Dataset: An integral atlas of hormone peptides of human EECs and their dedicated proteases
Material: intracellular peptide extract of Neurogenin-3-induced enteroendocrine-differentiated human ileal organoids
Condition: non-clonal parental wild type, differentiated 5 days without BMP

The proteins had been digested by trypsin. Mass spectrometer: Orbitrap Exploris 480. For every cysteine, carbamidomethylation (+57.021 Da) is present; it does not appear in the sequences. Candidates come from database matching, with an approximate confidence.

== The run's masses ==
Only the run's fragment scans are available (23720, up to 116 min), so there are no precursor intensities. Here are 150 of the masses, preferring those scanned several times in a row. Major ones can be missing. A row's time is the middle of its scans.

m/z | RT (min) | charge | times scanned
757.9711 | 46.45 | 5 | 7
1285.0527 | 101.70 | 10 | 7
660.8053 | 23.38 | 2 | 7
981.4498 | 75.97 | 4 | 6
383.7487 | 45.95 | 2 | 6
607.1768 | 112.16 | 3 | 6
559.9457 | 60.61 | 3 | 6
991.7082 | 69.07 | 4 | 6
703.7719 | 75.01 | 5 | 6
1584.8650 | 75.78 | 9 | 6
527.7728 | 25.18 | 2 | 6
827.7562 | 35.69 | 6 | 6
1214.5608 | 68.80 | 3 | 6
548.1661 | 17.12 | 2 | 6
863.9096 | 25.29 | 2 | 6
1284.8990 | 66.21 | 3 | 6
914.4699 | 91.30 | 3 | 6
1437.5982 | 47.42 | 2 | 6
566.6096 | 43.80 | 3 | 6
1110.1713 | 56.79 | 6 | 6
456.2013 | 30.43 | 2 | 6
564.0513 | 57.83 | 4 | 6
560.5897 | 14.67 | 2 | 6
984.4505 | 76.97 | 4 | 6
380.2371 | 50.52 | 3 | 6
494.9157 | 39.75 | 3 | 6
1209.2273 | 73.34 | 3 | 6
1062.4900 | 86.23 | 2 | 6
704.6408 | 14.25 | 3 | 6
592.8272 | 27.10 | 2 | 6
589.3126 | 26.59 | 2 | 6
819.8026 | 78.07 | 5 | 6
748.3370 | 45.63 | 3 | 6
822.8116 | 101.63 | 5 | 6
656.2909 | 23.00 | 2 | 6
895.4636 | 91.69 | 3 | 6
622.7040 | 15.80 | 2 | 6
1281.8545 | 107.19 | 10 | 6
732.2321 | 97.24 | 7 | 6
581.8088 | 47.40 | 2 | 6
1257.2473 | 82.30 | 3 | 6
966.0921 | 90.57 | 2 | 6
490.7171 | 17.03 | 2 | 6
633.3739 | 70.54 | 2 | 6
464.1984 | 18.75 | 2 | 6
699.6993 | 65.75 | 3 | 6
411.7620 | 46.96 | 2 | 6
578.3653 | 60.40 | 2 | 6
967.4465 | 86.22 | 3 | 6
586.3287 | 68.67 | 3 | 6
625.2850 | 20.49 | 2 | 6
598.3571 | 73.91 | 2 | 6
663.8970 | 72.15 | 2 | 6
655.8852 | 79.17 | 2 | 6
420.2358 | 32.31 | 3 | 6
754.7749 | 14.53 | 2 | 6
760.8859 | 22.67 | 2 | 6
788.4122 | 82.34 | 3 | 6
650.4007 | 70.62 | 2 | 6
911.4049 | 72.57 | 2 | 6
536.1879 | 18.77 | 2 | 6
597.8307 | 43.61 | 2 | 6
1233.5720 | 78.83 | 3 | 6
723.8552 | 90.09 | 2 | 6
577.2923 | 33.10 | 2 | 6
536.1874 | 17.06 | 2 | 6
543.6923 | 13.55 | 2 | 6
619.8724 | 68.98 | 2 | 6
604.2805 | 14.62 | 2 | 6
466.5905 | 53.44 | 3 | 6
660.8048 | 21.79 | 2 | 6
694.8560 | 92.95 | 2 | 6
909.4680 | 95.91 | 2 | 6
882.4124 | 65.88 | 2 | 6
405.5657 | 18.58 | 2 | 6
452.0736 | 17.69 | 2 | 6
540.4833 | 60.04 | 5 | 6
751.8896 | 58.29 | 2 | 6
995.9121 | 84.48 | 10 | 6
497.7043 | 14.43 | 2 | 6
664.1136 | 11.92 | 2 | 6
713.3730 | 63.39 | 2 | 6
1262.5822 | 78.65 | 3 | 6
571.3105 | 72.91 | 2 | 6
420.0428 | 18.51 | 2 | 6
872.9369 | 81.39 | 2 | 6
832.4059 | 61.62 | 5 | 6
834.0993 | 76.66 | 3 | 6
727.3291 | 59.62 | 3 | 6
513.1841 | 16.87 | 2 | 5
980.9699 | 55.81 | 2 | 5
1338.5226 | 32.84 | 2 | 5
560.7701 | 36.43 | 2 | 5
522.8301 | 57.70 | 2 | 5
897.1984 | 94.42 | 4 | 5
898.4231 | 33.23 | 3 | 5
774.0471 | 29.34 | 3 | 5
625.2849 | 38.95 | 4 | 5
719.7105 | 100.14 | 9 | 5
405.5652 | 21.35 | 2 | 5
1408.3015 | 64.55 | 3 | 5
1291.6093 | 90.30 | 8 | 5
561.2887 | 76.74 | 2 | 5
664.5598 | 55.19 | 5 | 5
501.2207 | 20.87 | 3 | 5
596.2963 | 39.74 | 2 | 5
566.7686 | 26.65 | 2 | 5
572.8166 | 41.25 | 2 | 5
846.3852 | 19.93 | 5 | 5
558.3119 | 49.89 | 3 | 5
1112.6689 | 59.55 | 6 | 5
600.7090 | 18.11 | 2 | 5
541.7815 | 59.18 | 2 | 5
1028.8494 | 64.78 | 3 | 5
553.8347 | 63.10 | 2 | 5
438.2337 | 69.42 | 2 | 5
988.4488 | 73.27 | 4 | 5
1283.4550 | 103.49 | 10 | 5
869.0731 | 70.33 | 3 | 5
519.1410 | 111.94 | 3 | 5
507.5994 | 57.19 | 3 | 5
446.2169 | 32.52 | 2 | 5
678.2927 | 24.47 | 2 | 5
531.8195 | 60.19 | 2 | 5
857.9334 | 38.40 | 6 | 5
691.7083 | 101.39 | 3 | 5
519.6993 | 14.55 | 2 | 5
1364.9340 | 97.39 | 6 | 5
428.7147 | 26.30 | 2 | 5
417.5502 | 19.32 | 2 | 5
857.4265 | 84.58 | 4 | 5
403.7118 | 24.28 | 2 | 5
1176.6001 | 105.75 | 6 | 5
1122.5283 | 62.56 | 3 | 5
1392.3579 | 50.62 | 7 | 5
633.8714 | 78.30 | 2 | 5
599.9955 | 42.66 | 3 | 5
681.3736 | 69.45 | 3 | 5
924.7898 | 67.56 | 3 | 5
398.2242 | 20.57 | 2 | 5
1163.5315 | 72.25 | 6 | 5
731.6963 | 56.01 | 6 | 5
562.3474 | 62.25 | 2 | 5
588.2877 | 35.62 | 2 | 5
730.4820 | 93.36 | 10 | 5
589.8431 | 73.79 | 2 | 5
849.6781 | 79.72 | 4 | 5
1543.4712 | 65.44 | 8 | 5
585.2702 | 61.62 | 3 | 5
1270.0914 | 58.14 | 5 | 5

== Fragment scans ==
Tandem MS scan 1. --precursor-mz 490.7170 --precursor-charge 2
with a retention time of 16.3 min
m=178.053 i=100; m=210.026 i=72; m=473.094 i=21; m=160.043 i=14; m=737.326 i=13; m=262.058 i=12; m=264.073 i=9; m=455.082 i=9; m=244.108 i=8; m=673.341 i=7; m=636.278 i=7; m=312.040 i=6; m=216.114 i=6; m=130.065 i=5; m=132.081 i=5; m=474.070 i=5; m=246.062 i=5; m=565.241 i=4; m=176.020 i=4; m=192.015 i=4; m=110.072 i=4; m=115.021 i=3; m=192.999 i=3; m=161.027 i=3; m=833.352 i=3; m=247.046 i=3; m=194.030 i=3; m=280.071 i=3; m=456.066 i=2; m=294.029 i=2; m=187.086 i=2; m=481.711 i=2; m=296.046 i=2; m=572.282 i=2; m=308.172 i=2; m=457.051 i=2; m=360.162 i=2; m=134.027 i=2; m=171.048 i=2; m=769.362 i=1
Ions assigned: y4 565.24, y5 +A 636.28, y6 +T 737.33, b2 +GW 244.11, y5-CH4SO 572.28, y6-H2O²⁺ 360.16, a2 216.11, p-H2O²⁺ 481.71
Peptide candidates:
1. GWTANM(ox)ER: 65%
Protein: Heat shock protein HSP 90-beta (HSP90AB1, P08238) (or a close relative), if the peptide is right

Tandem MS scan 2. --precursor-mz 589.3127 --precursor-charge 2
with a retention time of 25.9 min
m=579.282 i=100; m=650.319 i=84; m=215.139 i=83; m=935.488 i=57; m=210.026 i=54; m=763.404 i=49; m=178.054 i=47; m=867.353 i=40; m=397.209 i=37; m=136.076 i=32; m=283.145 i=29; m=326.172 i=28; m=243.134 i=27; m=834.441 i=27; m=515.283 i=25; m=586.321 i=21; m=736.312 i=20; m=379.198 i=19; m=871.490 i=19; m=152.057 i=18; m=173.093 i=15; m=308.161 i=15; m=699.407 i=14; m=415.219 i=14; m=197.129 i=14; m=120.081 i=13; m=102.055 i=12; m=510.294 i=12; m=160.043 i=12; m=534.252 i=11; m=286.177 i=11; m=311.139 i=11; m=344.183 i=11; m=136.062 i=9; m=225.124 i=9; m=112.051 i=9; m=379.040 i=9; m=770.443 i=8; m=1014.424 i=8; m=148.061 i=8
Ions assigned: y5 579.28, y6 +A 650.32, y7 +L 763.40, y8 +A 834.44, y9 +T 935.49, b2 +EI 243.13, b3 +T 344.18, b4 +A 415.22, y5-CH4SO 515.28, y6-CH4SO 586.32, y7-CH4SO 699.41, y8-CH4SO 770.44, y9-CH4SO 871.49, b2-H2O 225.12, b3-H2O 326.17, b4-H2O 397.21, b5-H2O 510.29, a1 102.06, a2 215.14, internal-TA 173.09, internal-ITA 286.18
Peptide candidates:
1. EITALAPSTM(ox)K: 98%
Protein: Actin, cytoplasmic 2 (ACTG1, P63261) (or a close relative)

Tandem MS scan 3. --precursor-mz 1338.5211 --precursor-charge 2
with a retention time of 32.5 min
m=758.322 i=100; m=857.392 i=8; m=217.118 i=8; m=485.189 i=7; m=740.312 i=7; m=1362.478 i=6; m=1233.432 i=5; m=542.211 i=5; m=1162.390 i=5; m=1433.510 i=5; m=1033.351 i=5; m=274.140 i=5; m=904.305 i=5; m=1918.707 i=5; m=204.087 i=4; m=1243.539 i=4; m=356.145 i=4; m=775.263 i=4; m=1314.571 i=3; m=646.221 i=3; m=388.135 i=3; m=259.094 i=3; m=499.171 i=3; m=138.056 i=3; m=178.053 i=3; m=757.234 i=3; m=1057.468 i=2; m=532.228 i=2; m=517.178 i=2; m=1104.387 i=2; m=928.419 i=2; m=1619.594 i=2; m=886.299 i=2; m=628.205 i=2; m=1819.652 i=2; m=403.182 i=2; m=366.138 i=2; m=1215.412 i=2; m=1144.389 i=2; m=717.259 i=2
Ions assigned: y2 +PT 217.12, y3 +G 274.14, y4 +E 403.18, y5 +E 532.23, y7 +PE 758.32, y8 +V 857.39, y9 +A 928.42, y10 +E 1057.47, y12 +GE 1243.54, y13 +A 1314.57, b2 +EE 259.09, b3 +E 388.14, b4 +E 517.18, b5 +E 646.22, b6 +E 775.26, b7 +E 904.31, b8 +E 1033.35, b9 +E 1162.39, b10 +A 1233.43, b11 +E 1362.48, b12 +A 1433.51, b16 1819.65, b17 +V 1918.71, y7-H2O 740.31, b4-H2O 499.17, b5-H2O 628.21, b7-H2O 886.30, b9-H2O 1144.39, b10-H2O 1215.41, internal-PEE 356.15, internal-PEEE 485.19, internal-PEEEG 542.21
Peptide candidates:
1. EEEEEEEEEAEAGEEAVPEEEGPT: 99%
Protein: Chromogranin-A (CHGA, P10645)

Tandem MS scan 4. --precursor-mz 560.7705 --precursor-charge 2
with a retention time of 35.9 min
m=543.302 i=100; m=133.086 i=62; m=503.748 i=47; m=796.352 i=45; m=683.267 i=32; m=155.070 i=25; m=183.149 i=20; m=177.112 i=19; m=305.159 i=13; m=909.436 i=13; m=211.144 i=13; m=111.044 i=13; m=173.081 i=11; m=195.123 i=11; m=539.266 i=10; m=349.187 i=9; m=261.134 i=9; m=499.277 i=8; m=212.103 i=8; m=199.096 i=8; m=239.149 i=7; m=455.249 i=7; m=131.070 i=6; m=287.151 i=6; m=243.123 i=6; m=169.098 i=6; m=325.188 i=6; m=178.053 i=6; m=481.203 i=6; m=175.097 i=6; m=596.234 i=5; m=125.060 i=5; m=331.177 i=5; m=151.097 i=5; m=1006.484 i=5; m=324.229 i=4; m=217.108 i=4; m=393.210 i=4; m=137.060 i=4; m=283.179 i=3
Ions assigned: y4 481.20, y5 +D 596.23, y6 +S 683.27, y7 +L 796.35, y8 +I 909.44, y9 +P 1006.48, y9²⁺ 503.75, b2 +(carb)-AP 212.10, b3 +I 325.19, internal-PIL 324.23
Peptide candidates:
1. (carb)-APILSDSSCK: 90%
Protein: Serine protease 1 (PRSS1, P00760, Bos taurus), a common contaminant

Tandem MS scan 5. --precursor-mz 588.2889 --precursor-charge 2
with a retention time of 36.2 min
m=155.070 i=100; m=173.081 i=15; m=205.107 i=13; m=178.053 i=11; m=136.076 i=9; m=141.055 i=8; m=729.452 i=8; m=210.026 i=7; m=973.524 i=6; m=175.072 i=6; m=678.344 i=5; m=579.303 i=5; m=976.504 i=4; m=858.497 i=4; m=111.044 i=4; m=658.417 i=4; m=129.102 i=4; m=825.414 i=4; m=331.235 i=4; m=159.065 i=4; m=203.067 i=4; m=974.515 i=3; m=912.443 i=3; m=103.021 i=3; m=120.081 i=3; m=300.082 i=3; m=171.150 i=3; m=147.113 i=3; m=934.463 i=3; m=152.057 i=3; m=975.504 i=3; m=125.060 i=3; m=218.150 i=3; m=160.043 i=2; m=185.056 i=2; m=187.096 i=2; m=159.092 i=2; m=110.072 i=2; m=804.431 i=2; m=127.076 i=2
Ions assigned: y1 +K 147.11, y2 +A 218.15, y3 +L 331.24, y6 +DLV 658.42, y7 +A 729.45, y8 +E 858.50, y9 +D 973.52, b2 +DS 203.07, y1-H2O 129.10, b2-H2O 185.06, b3-H2O 300.08, a2 175.07
Peptide candidates:
1. DSDEADLVLAK: 90%
Protein: Chromobox protein homolog 3 (CBX3, Q13185)

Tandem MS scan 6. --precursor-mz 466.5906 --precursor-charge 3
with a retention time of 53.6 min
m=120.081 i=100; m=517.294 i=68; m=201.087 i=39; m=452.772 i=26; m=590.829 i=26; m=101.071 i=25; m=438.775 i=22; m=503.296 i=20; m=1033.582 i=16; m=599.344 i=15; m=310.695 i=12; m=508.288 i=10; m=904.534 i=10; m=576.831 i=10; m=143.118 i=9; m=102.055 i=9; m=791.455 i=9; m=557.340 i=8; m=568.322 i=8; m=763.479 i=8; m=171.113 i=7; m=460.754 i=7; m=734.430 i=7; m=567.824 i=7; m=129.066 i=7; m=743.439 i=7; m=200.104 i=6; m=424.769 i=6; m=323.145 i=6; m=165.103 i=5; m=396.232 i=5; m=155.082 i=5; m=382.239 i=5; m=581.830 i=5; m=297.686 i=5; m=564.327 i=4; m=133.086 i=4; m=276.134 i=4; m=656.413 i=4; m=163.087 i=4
Ions assigned: b2 +AG 129.07, b4 +GH 323.15, b6 +KL 564.33, b8 +GL 734.43, b9 +G 791.46, b9²⁺ 396.23, b10 +L 904.53, b10²⁺ 452.77, b11 +E 1033.58, b11²⁺ 517.29, b12²⁺ +F 590.83, y2-H2O 200.10, y2-NH3 201.09, b11-H2O²⁺ 508.29, a2 101.07, internal-LG-CO 143.12, internal-LG 171.11, internal-FQ 276.13, imm(E) 102.06, imm(F) 120.08
Peptide candidates:
1. AGGHKLGLGLEFQA: 99%
Protein: Non-selective voltage-gated ion channel VDAC1 (VDAC1, P21796)

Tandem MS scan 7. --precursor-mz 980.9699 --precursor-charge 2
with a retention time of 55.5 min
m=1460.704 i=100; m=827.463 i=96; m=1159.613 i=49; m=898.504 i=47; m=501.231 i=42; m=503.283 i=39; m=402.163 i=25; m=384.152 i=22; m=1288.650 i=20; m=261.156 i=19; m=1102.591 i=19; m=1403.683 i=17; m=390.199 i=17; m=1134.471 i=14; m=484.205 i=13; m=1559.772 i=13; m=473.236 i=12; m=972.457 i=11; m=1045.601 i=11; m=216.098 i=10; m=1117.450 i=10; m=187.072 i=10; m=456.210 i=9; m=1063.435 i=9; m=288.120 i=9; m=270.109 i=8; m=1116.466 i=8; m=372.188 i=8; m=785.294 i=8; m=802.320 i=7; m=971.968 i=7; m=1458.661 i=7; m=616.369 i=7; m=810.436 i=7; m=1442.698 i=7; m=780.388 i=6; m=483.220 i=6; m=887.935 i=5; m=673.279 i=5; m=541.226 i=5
Ions assigned: y2 +NK 261.16, y3 +E 390.20, y4 +L 503.28, y5 +I 616.37, y7 +PN 827.46, y8 +A 898.50, y10 +GF 1102.59, y11 +G 1159.61, y12 +E 1288.65, y13 +D 1403.68, y14 +G 1460.70, y15 +V 1559.77, y15²⁺ 780.39, y17²⁺ +TN 887.94, b2 +DA 187.07, b3 +T 288.12, b4 +N 402.16, b5 +V 501.23, b7 +GD 673.28, b8 +E 802.32, b11 +GGF 1063.44, b12 +A 1134.47, b15 +PNI 1458.66, y3-H2O 372.19, y7-NH3 810.44, y14-H2O 1442.70, b3-H2O 270.11, b4-H2O 384.15, b5-H2O 483.22, b5-NH3 484.21, b6-NH3 541.23, b8-NH3 785.29, b12-H2O 1116.47, b12-NH3 1117.45, a5 473.24, p-H2O²⁺ 971.97, p-NH3²⁺ 972.46, internal-TN 216.10
Peptide candidates:
1. DATNVGDEGGFAPNILENK: 99%
Protein: Alpha-enolase (ENO1, P06733)

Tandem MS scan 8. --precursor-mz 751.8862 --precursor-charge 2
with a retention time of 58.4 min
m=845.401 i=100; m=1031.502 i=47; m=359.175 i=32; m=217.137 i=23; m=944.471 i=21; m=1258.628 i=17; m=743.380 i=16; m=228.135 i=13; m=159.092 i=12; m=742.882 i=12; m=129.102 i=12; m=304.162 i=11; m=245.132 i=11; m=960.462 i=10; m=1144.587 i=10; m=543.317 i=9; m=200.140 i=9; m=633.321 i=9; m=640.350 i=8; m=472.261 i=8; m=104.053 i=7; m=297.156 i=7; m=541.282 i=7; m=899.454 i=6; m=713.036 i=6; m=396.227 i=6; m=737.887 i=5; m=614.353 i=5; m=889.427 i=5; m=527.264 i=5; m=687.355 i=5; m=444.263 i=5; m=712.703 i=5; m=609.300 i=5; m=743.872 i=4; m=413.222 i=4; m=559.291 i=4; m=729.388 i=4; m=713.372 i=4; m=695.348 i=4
Ions assigned: y2 +ER 304.16, y5 +TID 633.32, y7 +PD 845.40, y8 +V 944.47, y9 +S 1031.50, y10 +L 1144.59, y11 +N 1258.63, b2 +MI 245.13, b3 +N 359.18, b4 +L 472.26, b5 +S 559.29, b5-H2O 541.28, b6-H2O 640.35, a2 217.14, a4 444.26, p-H2O²⁺ 742.88, internal-IN-CO 200.14, internal-IN 228.14, imm(M) 104.05, p-H2O²⁺ 13C 743.38
Peptide candidates:
1. MINLSVPDTIDER: 99%
Protein: Plastin-2 (LCP1, P13796) (or a close relative)

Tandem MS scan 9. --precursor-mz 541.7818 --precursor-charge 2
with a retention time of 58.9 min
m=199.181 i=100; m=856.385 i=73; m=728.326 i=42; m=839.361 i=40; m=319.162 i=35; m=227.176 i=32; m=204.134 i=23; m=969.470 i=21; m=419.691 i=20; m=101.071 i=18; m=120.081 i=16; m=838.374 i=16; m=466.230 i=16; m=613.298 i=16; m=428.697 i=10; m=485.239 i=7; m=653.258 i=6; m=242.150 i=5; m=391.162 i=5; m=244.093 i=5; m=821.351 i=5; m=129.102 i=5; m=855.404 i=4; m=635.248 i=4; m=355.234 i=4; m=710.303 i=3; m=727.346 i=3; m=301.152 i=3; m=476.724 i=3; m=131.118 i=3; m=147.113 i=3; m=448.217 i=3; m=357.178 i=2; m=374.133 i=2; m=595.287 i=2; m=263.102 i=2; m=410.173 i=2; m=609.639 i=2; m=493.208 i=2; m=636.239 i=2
Ions assigned: y1 +K 147.11, y2 +G 204.13, y3 +N(deam) 319.16, y4 +F 466.23, y5 +F 613.30, y6 +D 728.33, y7 +Q 856.39, y7²⁺ 428.70, y8 +L 969.47, y8²⁺ 485.24, b2 +LL 227.18, b3 +Q 355.23, y1-H2O 129.10, y3-H2O 301.15, y4-H2O 448.22, y7-H2O 838.37, y7-NH3 839.36, y7-H2O²⁺ 419.69, y8-NH3²⁺ 476.72, a2 199.18, internal-LQ 242.15, internal-QD 244.09, internal-DF 263.10, internal-LQD 357.18, internal-QDF 391.16, internal-DFF 410.17, imm(Q) 101.07, imm(F) 120.08
Peptide candidates:
1. LLQDFFN(deam)GK: 99%
Protein: Heat shock cognate 71 kDa protein (HSPA8, P11142) (or a close relative)

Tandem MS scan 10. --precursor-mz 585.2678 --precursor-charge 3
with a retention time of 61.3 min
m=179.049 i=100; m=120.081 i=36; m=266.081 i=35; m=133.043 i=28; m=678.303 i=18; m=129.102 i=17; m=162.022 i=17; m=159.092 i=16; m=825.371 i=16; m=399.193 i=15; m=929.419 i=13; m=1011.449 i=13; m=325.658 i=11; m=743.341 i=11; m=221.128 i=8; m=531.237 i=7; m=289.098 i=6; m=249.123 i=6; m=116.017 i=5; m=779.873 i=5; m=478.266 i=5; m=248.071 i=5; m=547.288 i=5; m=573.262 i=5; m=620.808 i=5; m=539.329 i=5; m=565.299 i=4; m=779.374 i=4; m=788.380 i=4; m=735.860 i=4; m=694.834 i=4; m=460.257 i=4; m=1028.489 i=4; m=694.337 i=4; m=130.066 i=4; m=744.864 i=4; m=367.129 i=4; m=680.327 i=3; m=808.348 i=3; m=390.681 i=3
Ions assigned: y1 +C 179.05, y2 +S 266.08, y3 +T 367.13, y6 +KTF 743.34, y7 +W 929.42, b3 +AGC 289.10, b5 +KN 531.24, b6 +F 678.30, b7 +F 825.37, b8 +W 1011.45, b10²⁺ +KT 620.81, b11²⁺ +F 694.34, b12²⁺ +T 744.86, b13²⁺ +S 788.38, y2-H2O 248.07, b7-NH3 808.35, b12-H2O²⁺ 735.86, b13-H2O²⁺ 779.37, b13-NH3²⁺ 779.87, internal-TF-CO 221.13, internal-TF 249.12, internal-KTFT 478.27, imm(F) 120.08, imm(C(cam)) 133.04, imm(W) 159.09, b11²⁺ 13C 694.83
Peptide candidates:
1. AGCKNFFWKTFTSC: 99%
Protein: Somatostatin (SST, P61278)

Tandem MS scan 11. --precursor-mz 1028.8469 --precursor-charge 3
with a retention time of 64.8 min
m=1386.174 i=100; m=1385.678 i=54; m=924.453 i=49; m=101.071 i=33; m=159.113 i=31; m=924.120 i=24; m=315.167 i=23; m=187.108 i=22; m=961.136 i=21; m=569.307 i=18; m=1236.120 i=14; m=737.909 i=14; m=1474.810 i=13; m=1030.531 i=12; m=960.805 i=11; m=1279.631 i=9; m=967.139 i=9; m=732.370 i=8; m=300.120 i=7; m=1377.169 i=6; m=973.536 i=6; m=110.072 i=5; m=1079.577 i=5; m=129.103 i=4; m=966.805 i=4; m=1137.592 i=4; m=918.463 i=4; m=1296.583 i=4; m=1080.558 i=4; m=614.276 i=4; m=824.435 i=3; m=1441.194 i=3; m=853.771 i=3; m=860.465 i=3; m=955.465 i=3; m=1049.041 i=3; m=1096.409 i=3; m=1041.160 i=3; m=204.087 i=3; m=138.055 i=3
Ions assigned: y5 569.31, y6 +Y 732.37, y7 +K 860.47, y13 1474.81, y13²⁺ 737.91, y19²⁺ 1079.58, b2 +SV 187.11, b3 +Q 315.17, b6 +PDS 614.28, y25-NH3²⁺ 1377.17, a2 159.11, internal-PDS 300.12, imm(Q) 101.07
Peptide candidates:
1. SVQPDSPTDVNQENVPSFGILKYPPRAE: 90%
Protein: Tachykinin-3 (TAC3, Q9UHF0)

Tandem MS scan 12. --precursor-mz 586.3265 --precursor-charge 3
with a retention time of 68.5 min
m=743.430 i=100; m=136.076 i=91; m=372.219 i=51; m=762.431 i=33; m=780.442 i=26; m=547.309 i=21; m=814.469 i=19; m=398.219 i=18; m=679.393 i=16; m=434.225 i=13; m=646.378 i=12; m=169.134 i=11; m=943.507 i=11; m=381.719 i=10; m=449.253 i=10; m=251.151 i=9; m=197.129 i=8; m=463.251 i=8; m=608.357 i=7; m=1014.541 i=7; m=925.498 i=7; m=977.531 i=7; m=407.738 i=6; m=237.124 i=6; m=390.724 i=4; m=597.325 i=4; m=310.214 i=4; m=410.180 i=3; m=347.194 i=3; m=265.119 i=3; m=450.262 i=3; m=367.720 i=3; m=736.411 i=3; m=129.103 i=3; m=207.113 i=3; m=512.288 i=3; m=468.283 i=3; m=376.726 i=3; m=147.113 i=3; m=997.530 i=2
Ions assigned: y1 +K 147.11, y3 +AE 347.19, y4 +S 434.23, y5 +I 547.31, y6 +V 646.38, y7 +P 743.43, y7²⁺ 372.22, y8 +A 814.47, y8²⁺ 407.74, y9 +Y 977.53, b2 +IH 251.15, b3 +F 398.22, b5 +PL 608.36, b6 +A 679.39, b7 +T 780.44, b7²⁺ 390.72, b8 +Y 943.51, b9 +A 1014.54, y1-H2O 129.10, b7-H2O 762.43, b7-H2O²⁺ 381.72, b8-H2O 925.50, b8-H2O²⁺ 463.25, internal-PV-CO 169.13, internal-PV 197.13, internal-TY-CO 237.12, internal-TY 265.12, internal-PVI 310.21, internal-PVISA 468.28, internal-PVISAE 597.33, imm(Y) 136.08
Peptide candidates:
1. IHFPLATYAPVISAEK: 99%
Protein: Tubulin alpha-1B chain (TUBA1B, P68363) (or a close relative)

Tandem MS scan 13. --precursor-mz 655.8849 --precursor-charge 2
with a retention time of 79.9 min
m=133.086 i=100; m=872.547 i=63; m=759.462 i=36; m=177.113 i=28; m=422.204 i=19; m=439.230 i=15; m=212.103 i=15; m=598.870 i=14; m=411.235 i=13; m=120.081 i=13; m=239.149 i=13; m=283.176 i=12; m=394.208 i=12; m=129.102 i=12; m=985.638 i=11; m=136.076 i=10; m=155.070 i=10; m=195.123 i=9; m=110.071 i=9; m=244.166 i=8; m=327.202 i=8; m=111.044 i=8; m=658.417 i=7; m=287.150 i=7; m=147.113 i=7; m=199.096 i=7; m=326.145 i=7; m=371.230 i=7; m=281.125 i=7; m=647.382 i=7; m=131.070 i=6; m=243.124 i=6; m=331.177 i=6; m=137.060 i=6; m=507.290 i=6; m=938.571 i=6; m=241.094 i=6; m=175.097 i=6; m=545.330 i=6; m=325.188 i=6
Ions assigned: y1 +K 147.11, y5 545.33, y6 +L 658.42, y7 +T 759.46, y8 +I 872.55, y9 +I 985.64, y11²⁺ +PN 598.87, b3 +GGP 212.10, b4 +N 326.15, b5 +I 439.23, y1-H2O 129.10, y7-H2O²⁺ 371.23, b5-NH3 422.20, a5 411.24, p-NH3²⁺ 647.38, internal-PNI 325.19
Peptide candidates:
1. GGPNIITLADIVK: 99%
Protein: Casein kinase II subunit alpha (CSNK2A1, P68400) (or a close relative)

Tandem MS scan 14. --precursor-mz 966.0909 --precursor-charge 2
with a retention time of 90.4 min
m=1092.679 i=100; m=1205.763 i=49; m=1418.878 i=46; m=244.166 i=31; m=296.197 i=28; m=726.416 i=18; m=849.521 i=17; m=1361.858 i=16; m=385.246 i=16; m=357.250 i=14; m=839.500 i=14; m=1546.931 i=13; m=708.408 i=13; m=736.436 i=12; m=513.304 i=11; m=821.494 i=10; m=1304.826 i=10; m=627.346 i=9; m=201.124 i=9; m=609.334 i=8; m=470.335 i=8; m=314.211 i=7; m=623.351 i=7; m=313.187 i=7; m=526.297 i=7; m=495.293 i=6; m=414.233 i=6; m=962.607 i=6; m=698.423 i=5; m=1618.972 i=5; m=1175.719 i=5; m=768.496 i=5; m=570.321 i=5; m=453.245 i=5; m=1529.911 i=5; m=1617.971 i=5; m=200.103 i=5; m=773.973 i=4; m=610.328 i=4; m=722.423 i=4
Ions assigned: y2 +PK 244.17, y3 +L 357.25, y4 +L 470.34, y7 +QAV 768.50, y10 +PNI 1092.68, y11 +L 1205.76, y12 +V 1304.83, y13 +G 1361.86, y14 +G 1418.88, y15 +Q 1546.93, y15²⁺ 773.97, y16 +A 1617.97, b2 +VT 201.12, b3 +I 314.21, b4 +A 385.25, b5 +Q 513.30, b6 +G 570.32, b7 +G 627.35, b8 +V 726.42, b9 +L 839.50, y15-NH3 1529.91, b3-H2O 296.20, b5-H2O 495.29, b7-H2O 609.33, b8-H2O 708.41, b9-H2O 821.49, a8 698.42, internal-AQ 200.10, internal-IAQ 313.19, internal-TIAQ 414.23, internal-PNIQ 453.25, internal-PNIQAV 623.35, y16 13C 1618.97
Peptide candidates:
1. VTIAQGGVLPNIQAVLLPK: 99%
Protein: Histone H2A type 2-A (H2AC18, Q6FI13) (or a close relative)

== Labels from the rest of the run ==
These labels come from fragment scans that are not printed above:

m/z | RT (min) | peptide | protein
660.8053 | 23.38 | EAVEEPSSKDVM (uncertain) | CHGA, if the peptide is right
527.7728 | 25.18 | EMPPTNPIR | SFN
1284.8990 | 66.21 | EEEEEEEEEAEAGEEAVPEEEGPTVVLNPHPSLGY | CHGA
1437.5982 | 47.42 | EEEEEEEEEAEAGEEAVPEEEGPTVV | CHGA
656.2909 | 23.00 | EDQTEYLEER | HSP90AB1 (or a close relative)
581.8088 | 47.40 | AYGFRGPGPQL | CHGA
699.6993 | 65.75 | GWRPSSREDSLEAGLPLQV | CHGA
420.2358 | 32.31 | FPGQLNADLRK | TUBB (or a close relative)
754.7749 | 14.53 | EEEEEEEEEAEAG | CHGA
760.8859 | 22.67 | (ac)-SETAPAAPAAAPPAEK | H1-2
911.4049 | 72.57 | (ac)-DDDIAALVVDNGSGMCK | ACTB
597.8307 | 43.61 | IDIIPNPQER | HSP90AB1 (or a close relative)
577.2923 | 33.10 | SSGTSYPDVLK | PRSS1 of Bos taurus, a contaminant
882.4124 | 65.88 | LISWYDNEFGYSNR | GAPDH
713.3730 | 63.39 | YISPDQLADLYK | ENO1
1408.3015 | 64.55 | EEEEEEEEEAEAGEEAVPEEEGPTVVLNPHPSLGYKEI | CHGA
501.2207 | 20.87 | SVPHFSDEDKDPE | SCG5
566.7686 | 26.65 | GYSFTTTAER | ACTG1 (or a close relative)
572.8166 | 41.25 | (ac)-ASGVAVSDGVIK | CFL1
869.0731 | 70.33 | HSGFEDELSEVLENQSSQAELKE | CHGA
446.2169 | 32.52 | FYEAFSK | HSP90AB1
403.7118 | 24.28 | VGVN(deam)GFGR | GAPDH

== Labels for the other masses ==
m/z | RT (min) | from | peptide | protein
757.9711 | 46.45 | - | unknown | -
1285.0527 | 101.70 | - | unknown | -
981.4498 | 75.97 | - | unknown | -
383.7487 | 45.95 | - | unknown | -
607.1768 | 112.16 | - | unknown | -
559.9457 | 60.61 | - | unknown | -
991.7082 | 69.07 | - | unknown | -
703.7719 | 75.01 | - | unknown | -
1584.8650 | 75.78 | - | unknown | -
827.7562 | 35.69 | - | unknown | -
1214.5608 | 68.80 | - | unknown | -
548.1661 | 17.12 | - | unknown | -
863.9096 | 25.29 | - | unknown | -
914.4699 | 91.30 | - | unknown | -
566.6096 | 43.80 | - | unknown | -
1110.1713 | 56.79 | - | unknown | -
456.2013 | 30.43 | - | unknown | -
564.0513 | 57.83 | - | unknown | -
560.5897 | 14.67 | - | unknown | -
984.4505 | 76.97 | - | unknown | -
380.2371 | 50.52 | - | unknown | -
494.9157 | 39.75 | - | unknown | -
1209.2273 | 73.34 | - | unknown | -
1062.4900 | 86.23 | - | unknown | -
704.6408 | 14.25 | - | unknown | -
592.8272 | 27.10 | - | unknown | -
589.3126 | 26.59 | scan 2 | EITALAPSTM(ox)K | ACTG1 (or a close relative)
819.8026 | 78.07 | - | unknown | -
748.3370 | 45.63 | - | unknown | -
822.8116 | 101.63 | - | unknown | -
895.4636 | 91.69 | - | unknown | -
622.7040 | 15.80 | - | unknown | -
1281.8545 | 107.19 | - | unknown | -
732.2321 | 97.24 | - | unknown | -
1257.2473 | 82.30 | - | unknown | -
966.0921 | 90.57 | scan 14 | VTIAQGGVLPNIQAVLLPK | H2AC18 (or a close relative)
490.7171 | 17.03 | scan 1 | GWTANM(ox)ER (uncertain) | HSP90AB1 (or a close relative), if the peptide is right
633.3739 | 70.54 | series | likely a PEG-type polymer or detergent, one of a series 44.026 Da apart in neutral mass | -
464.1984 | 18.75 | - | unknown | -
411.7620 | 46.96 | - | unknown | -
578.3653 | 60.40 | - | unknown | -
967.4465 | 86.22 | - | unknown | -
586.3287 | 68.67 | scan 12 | IHFPLATYAPVISAEK | TUBA1B (or a close relative)
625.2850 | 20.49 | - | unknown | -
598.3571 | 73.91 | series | likely a PEG-type polymer or detergent, one of a series 44.026 Da apart in neutral mass | -
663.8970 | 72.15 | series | likely a PEG-type polymer or detergent, one of a series 44.026 Da apart in neutral mass | -
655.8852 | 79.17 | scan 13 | GGPNIITLADIVK | CSNK2A1 (or a close relative)
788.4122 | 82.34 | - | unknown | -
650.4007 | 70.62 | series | likely a PEG-type polymer or detergent, one of a series 44.026 Da apart in neutral mass | -
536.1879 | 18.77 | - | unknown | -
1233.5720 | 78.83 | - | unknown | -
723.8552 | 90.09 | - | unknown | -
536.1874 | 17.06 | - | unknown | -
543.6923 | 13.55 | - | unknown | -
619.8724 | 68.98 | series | likely a PEG-type polymer or detergent, one of a series 44.026 Da apart in neutral mass | -
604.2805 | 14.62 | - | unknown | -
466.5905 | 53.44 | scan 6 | AGGHKLGLGLEFQA | VDAC1
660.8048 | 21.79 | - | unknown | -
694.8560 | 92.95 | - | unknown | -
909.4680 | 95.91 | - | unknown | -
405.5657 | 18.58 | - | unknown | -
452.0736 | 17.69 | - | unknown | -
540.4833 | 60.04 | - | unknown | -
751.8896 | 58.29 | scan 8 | MINLSVPDTIDER | LCP1 (or a close relative)
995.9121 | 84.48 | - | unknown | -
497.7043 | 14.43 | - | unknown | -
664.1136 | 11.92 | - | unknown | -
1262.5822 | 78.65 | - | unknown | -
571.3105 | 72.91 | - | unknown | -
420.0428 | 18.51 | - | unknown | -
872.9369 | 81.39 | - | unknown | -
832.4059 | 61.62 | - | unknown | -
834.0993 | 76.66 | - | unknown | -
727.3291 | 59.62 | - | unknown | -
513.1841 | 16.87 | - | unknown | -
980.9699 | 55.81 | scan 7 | DATNVGDEGGFAPNILENK | ENO1
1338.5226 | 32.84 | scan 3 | EEEEEEEEEAEAGEEAVPEEEGPT | CHGA
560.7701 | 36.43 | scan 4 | (carb)-APILSDSSCK | PRSS1 of Bos taurus, a contaminant
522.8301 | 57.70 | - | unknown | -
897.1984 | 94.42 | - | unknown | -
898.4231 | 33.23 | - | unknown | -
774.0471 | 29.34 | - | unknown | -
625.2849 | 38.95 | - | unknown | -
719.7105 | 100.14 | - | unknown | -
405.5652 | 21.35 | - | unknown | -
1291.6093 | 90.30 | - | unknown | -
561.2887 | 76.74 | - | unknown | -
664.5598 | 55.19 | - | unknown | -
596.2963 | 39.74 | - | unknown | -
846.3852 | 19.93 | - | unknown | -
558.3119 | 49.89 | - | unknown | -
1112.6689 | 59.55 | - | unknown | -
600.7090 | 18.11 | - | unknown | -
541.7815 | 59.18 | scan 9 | LLQDFFN(deam)GK | HSPA8 (or a close relative)
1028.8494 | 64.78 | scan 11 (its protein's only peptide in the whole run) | SVQPDSPTDVNQENVPSFGILKYPPRAE | TAC3 (rests on one peptide)
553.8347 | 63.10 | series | likely a PEG-type polymer or detergent, one of a series 44.026 Da apart in neutral mass | -
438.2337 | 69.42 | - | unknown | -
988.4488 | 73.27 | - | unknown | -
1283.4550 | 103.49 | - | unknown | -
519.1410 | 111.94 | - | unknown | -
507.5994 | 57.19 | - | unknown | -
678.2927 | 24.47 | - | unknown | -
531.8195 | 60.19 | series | likely a PEG-type polymer or detergent, one of a series 44.026 Da apart in neutral mass | -
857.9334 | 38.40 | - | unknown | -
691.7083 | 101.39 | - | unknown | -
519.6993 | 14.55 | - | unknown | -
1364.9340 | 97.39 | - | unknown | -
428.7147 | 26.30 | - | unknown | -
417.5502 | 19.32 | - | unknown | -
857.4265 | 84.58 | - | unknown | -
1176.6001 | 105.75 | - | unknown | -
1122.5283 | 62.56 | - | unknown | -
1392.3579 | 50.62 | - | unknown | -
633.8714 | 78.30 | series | likely a PEG-type polymer or detergent, one of a series 44.026 Da apart in neutral mass | -
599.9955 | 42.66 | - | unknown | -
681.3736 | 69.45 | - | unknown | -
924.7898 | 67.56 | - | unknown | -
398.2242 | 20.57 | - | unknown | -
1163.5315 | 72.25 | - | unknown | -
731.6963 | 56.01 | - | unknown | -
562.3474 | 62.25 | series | likely a PEG-type polymer or detergent, one of a series 44.026 Da apart in neutral mass | -
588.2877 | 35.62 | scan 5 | DSDEADLVLAK | CBX3
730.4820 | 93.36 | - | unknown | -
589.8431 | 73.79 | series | likely a PEG-type polymer or detergent, one of a series 44.026 Da apart in neutral mass | -
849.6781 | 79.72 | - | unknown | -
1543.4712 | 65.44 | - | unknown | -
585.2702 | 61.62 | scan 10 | AGCKNFFWKTFTSC | SST
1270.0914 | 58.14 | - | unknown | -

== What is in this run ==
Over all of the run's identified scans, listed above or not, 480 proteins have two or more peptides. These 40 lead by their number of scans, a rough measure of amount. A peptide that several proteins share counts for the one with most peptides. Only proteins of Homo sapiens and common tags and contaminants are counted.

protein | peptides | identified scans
Heat shock protein HSP 90-beta (HSP90AB1, P08238) | 56 | 204
Chromogranin-A (CHGA, P10645) | 68 | 180
Actin, cytoplasmic 2 (ACTG1, P63261) | 42 | 135
Tubulin beta chain (TUBB, P07437) | 26 | 98
Elongation factor 1-alpha 1 (EEF1A1, P68104) (or a close relative) | 26 | 97
Serine protease 1 (PRSS1, P00760, Bos taurus), a common contaminant | 22 | 96
Tubulin alpha-1B chain (TUBA1B, P68363) (or a close relative) | 29 | 84
Elongation factor 2 (EEF2, P13639) | 33 | 73
Heat shock cognate 71 kDa protein (HSPA8, P11142) | 26 | 72
Alpha-enolase (ENO1, P06733) | 27 | 70
Secretogranin-1 (CHGB, P05060) | 18 | 70
Glyceraldehyde-3-phosphate dehydrogenase (GAPDH, P04406) | 23 | 68
Alpha-actinin-1 (ACTN1, P12814) | 35 | 65
Pyruvate kinase PKM (PKM, P14618) | 27 | 60
Keratin, type II cytoskeletal 8 (KRT8, P05787) | 30 | 54
Fatty acid synthase (FASN, P49327) | 38 | 51
Epidermal growth factor receptor (EGFR, P00533) | 29 | 47
Annexin A2 (ANXA2, P07355) | 25 | 45
Heat shock protein HSP 90-alpha (HSP90AA1, P07900) | 23 | 45
Keratin, type I cytoskeletal 18 (KRT18, P05783) | 24 | 42
Endoplasmin (HSP90B1, P14625) | 25 | 41
L-lactate dehydrogenase A chain (LDHA, P00338) | 19 | 41
Peroxiredoxin-1 (PRDX1, Q06830) | 14 | 40
Albumin (ALB, P02769, Bos taurus), a common contaminant | 31 | 38
Ezrin (EZR, P15311) | 24 | 38
60 kDa heat shock protein, mitochondrial (HSPD1, P10809) | 21 | 37
Peptidyl-prolyl cis-trans isomerase A (PPIA, P62937) | 11 | 37
Fructose-bisphosphate aldolase A (ALDOA, P04075) | 16 | 34
Myosin-9 (MYH9, P35579) | 28 | 32
Heat shock 70 kDa protein 1A (HSPA1A, P0DMV8) | 20 | 32
Endoplasmic reticulum chaperone BiP (HSPA5, P11021) | 17 | 32
Filamin-A (FLNA, P21333) | 26 | 31
Nucleoside diphosphate kinase B (NME2, P22392) | 14 | 31
14-3-3 protein sigma (SFN, P31947) | 13 | 31
Protein disulfide-isomerase (P4HB, P07237) | 18 | 30
Protein disulfide-isomerase A3 (PDIA3, P30101) | 19 | 28
Keratin, type II cytoskeletal 7 (KRT7, P08729) | 16 | 27
Histone H2A type 2-A (H2AC18, Q6FI13) (or a close relative) | 12 | 26
Plastin-2 (LCP1, P13796) | 16 | 25
Annexin A1 (ANXA1, P04083) | 15 | 25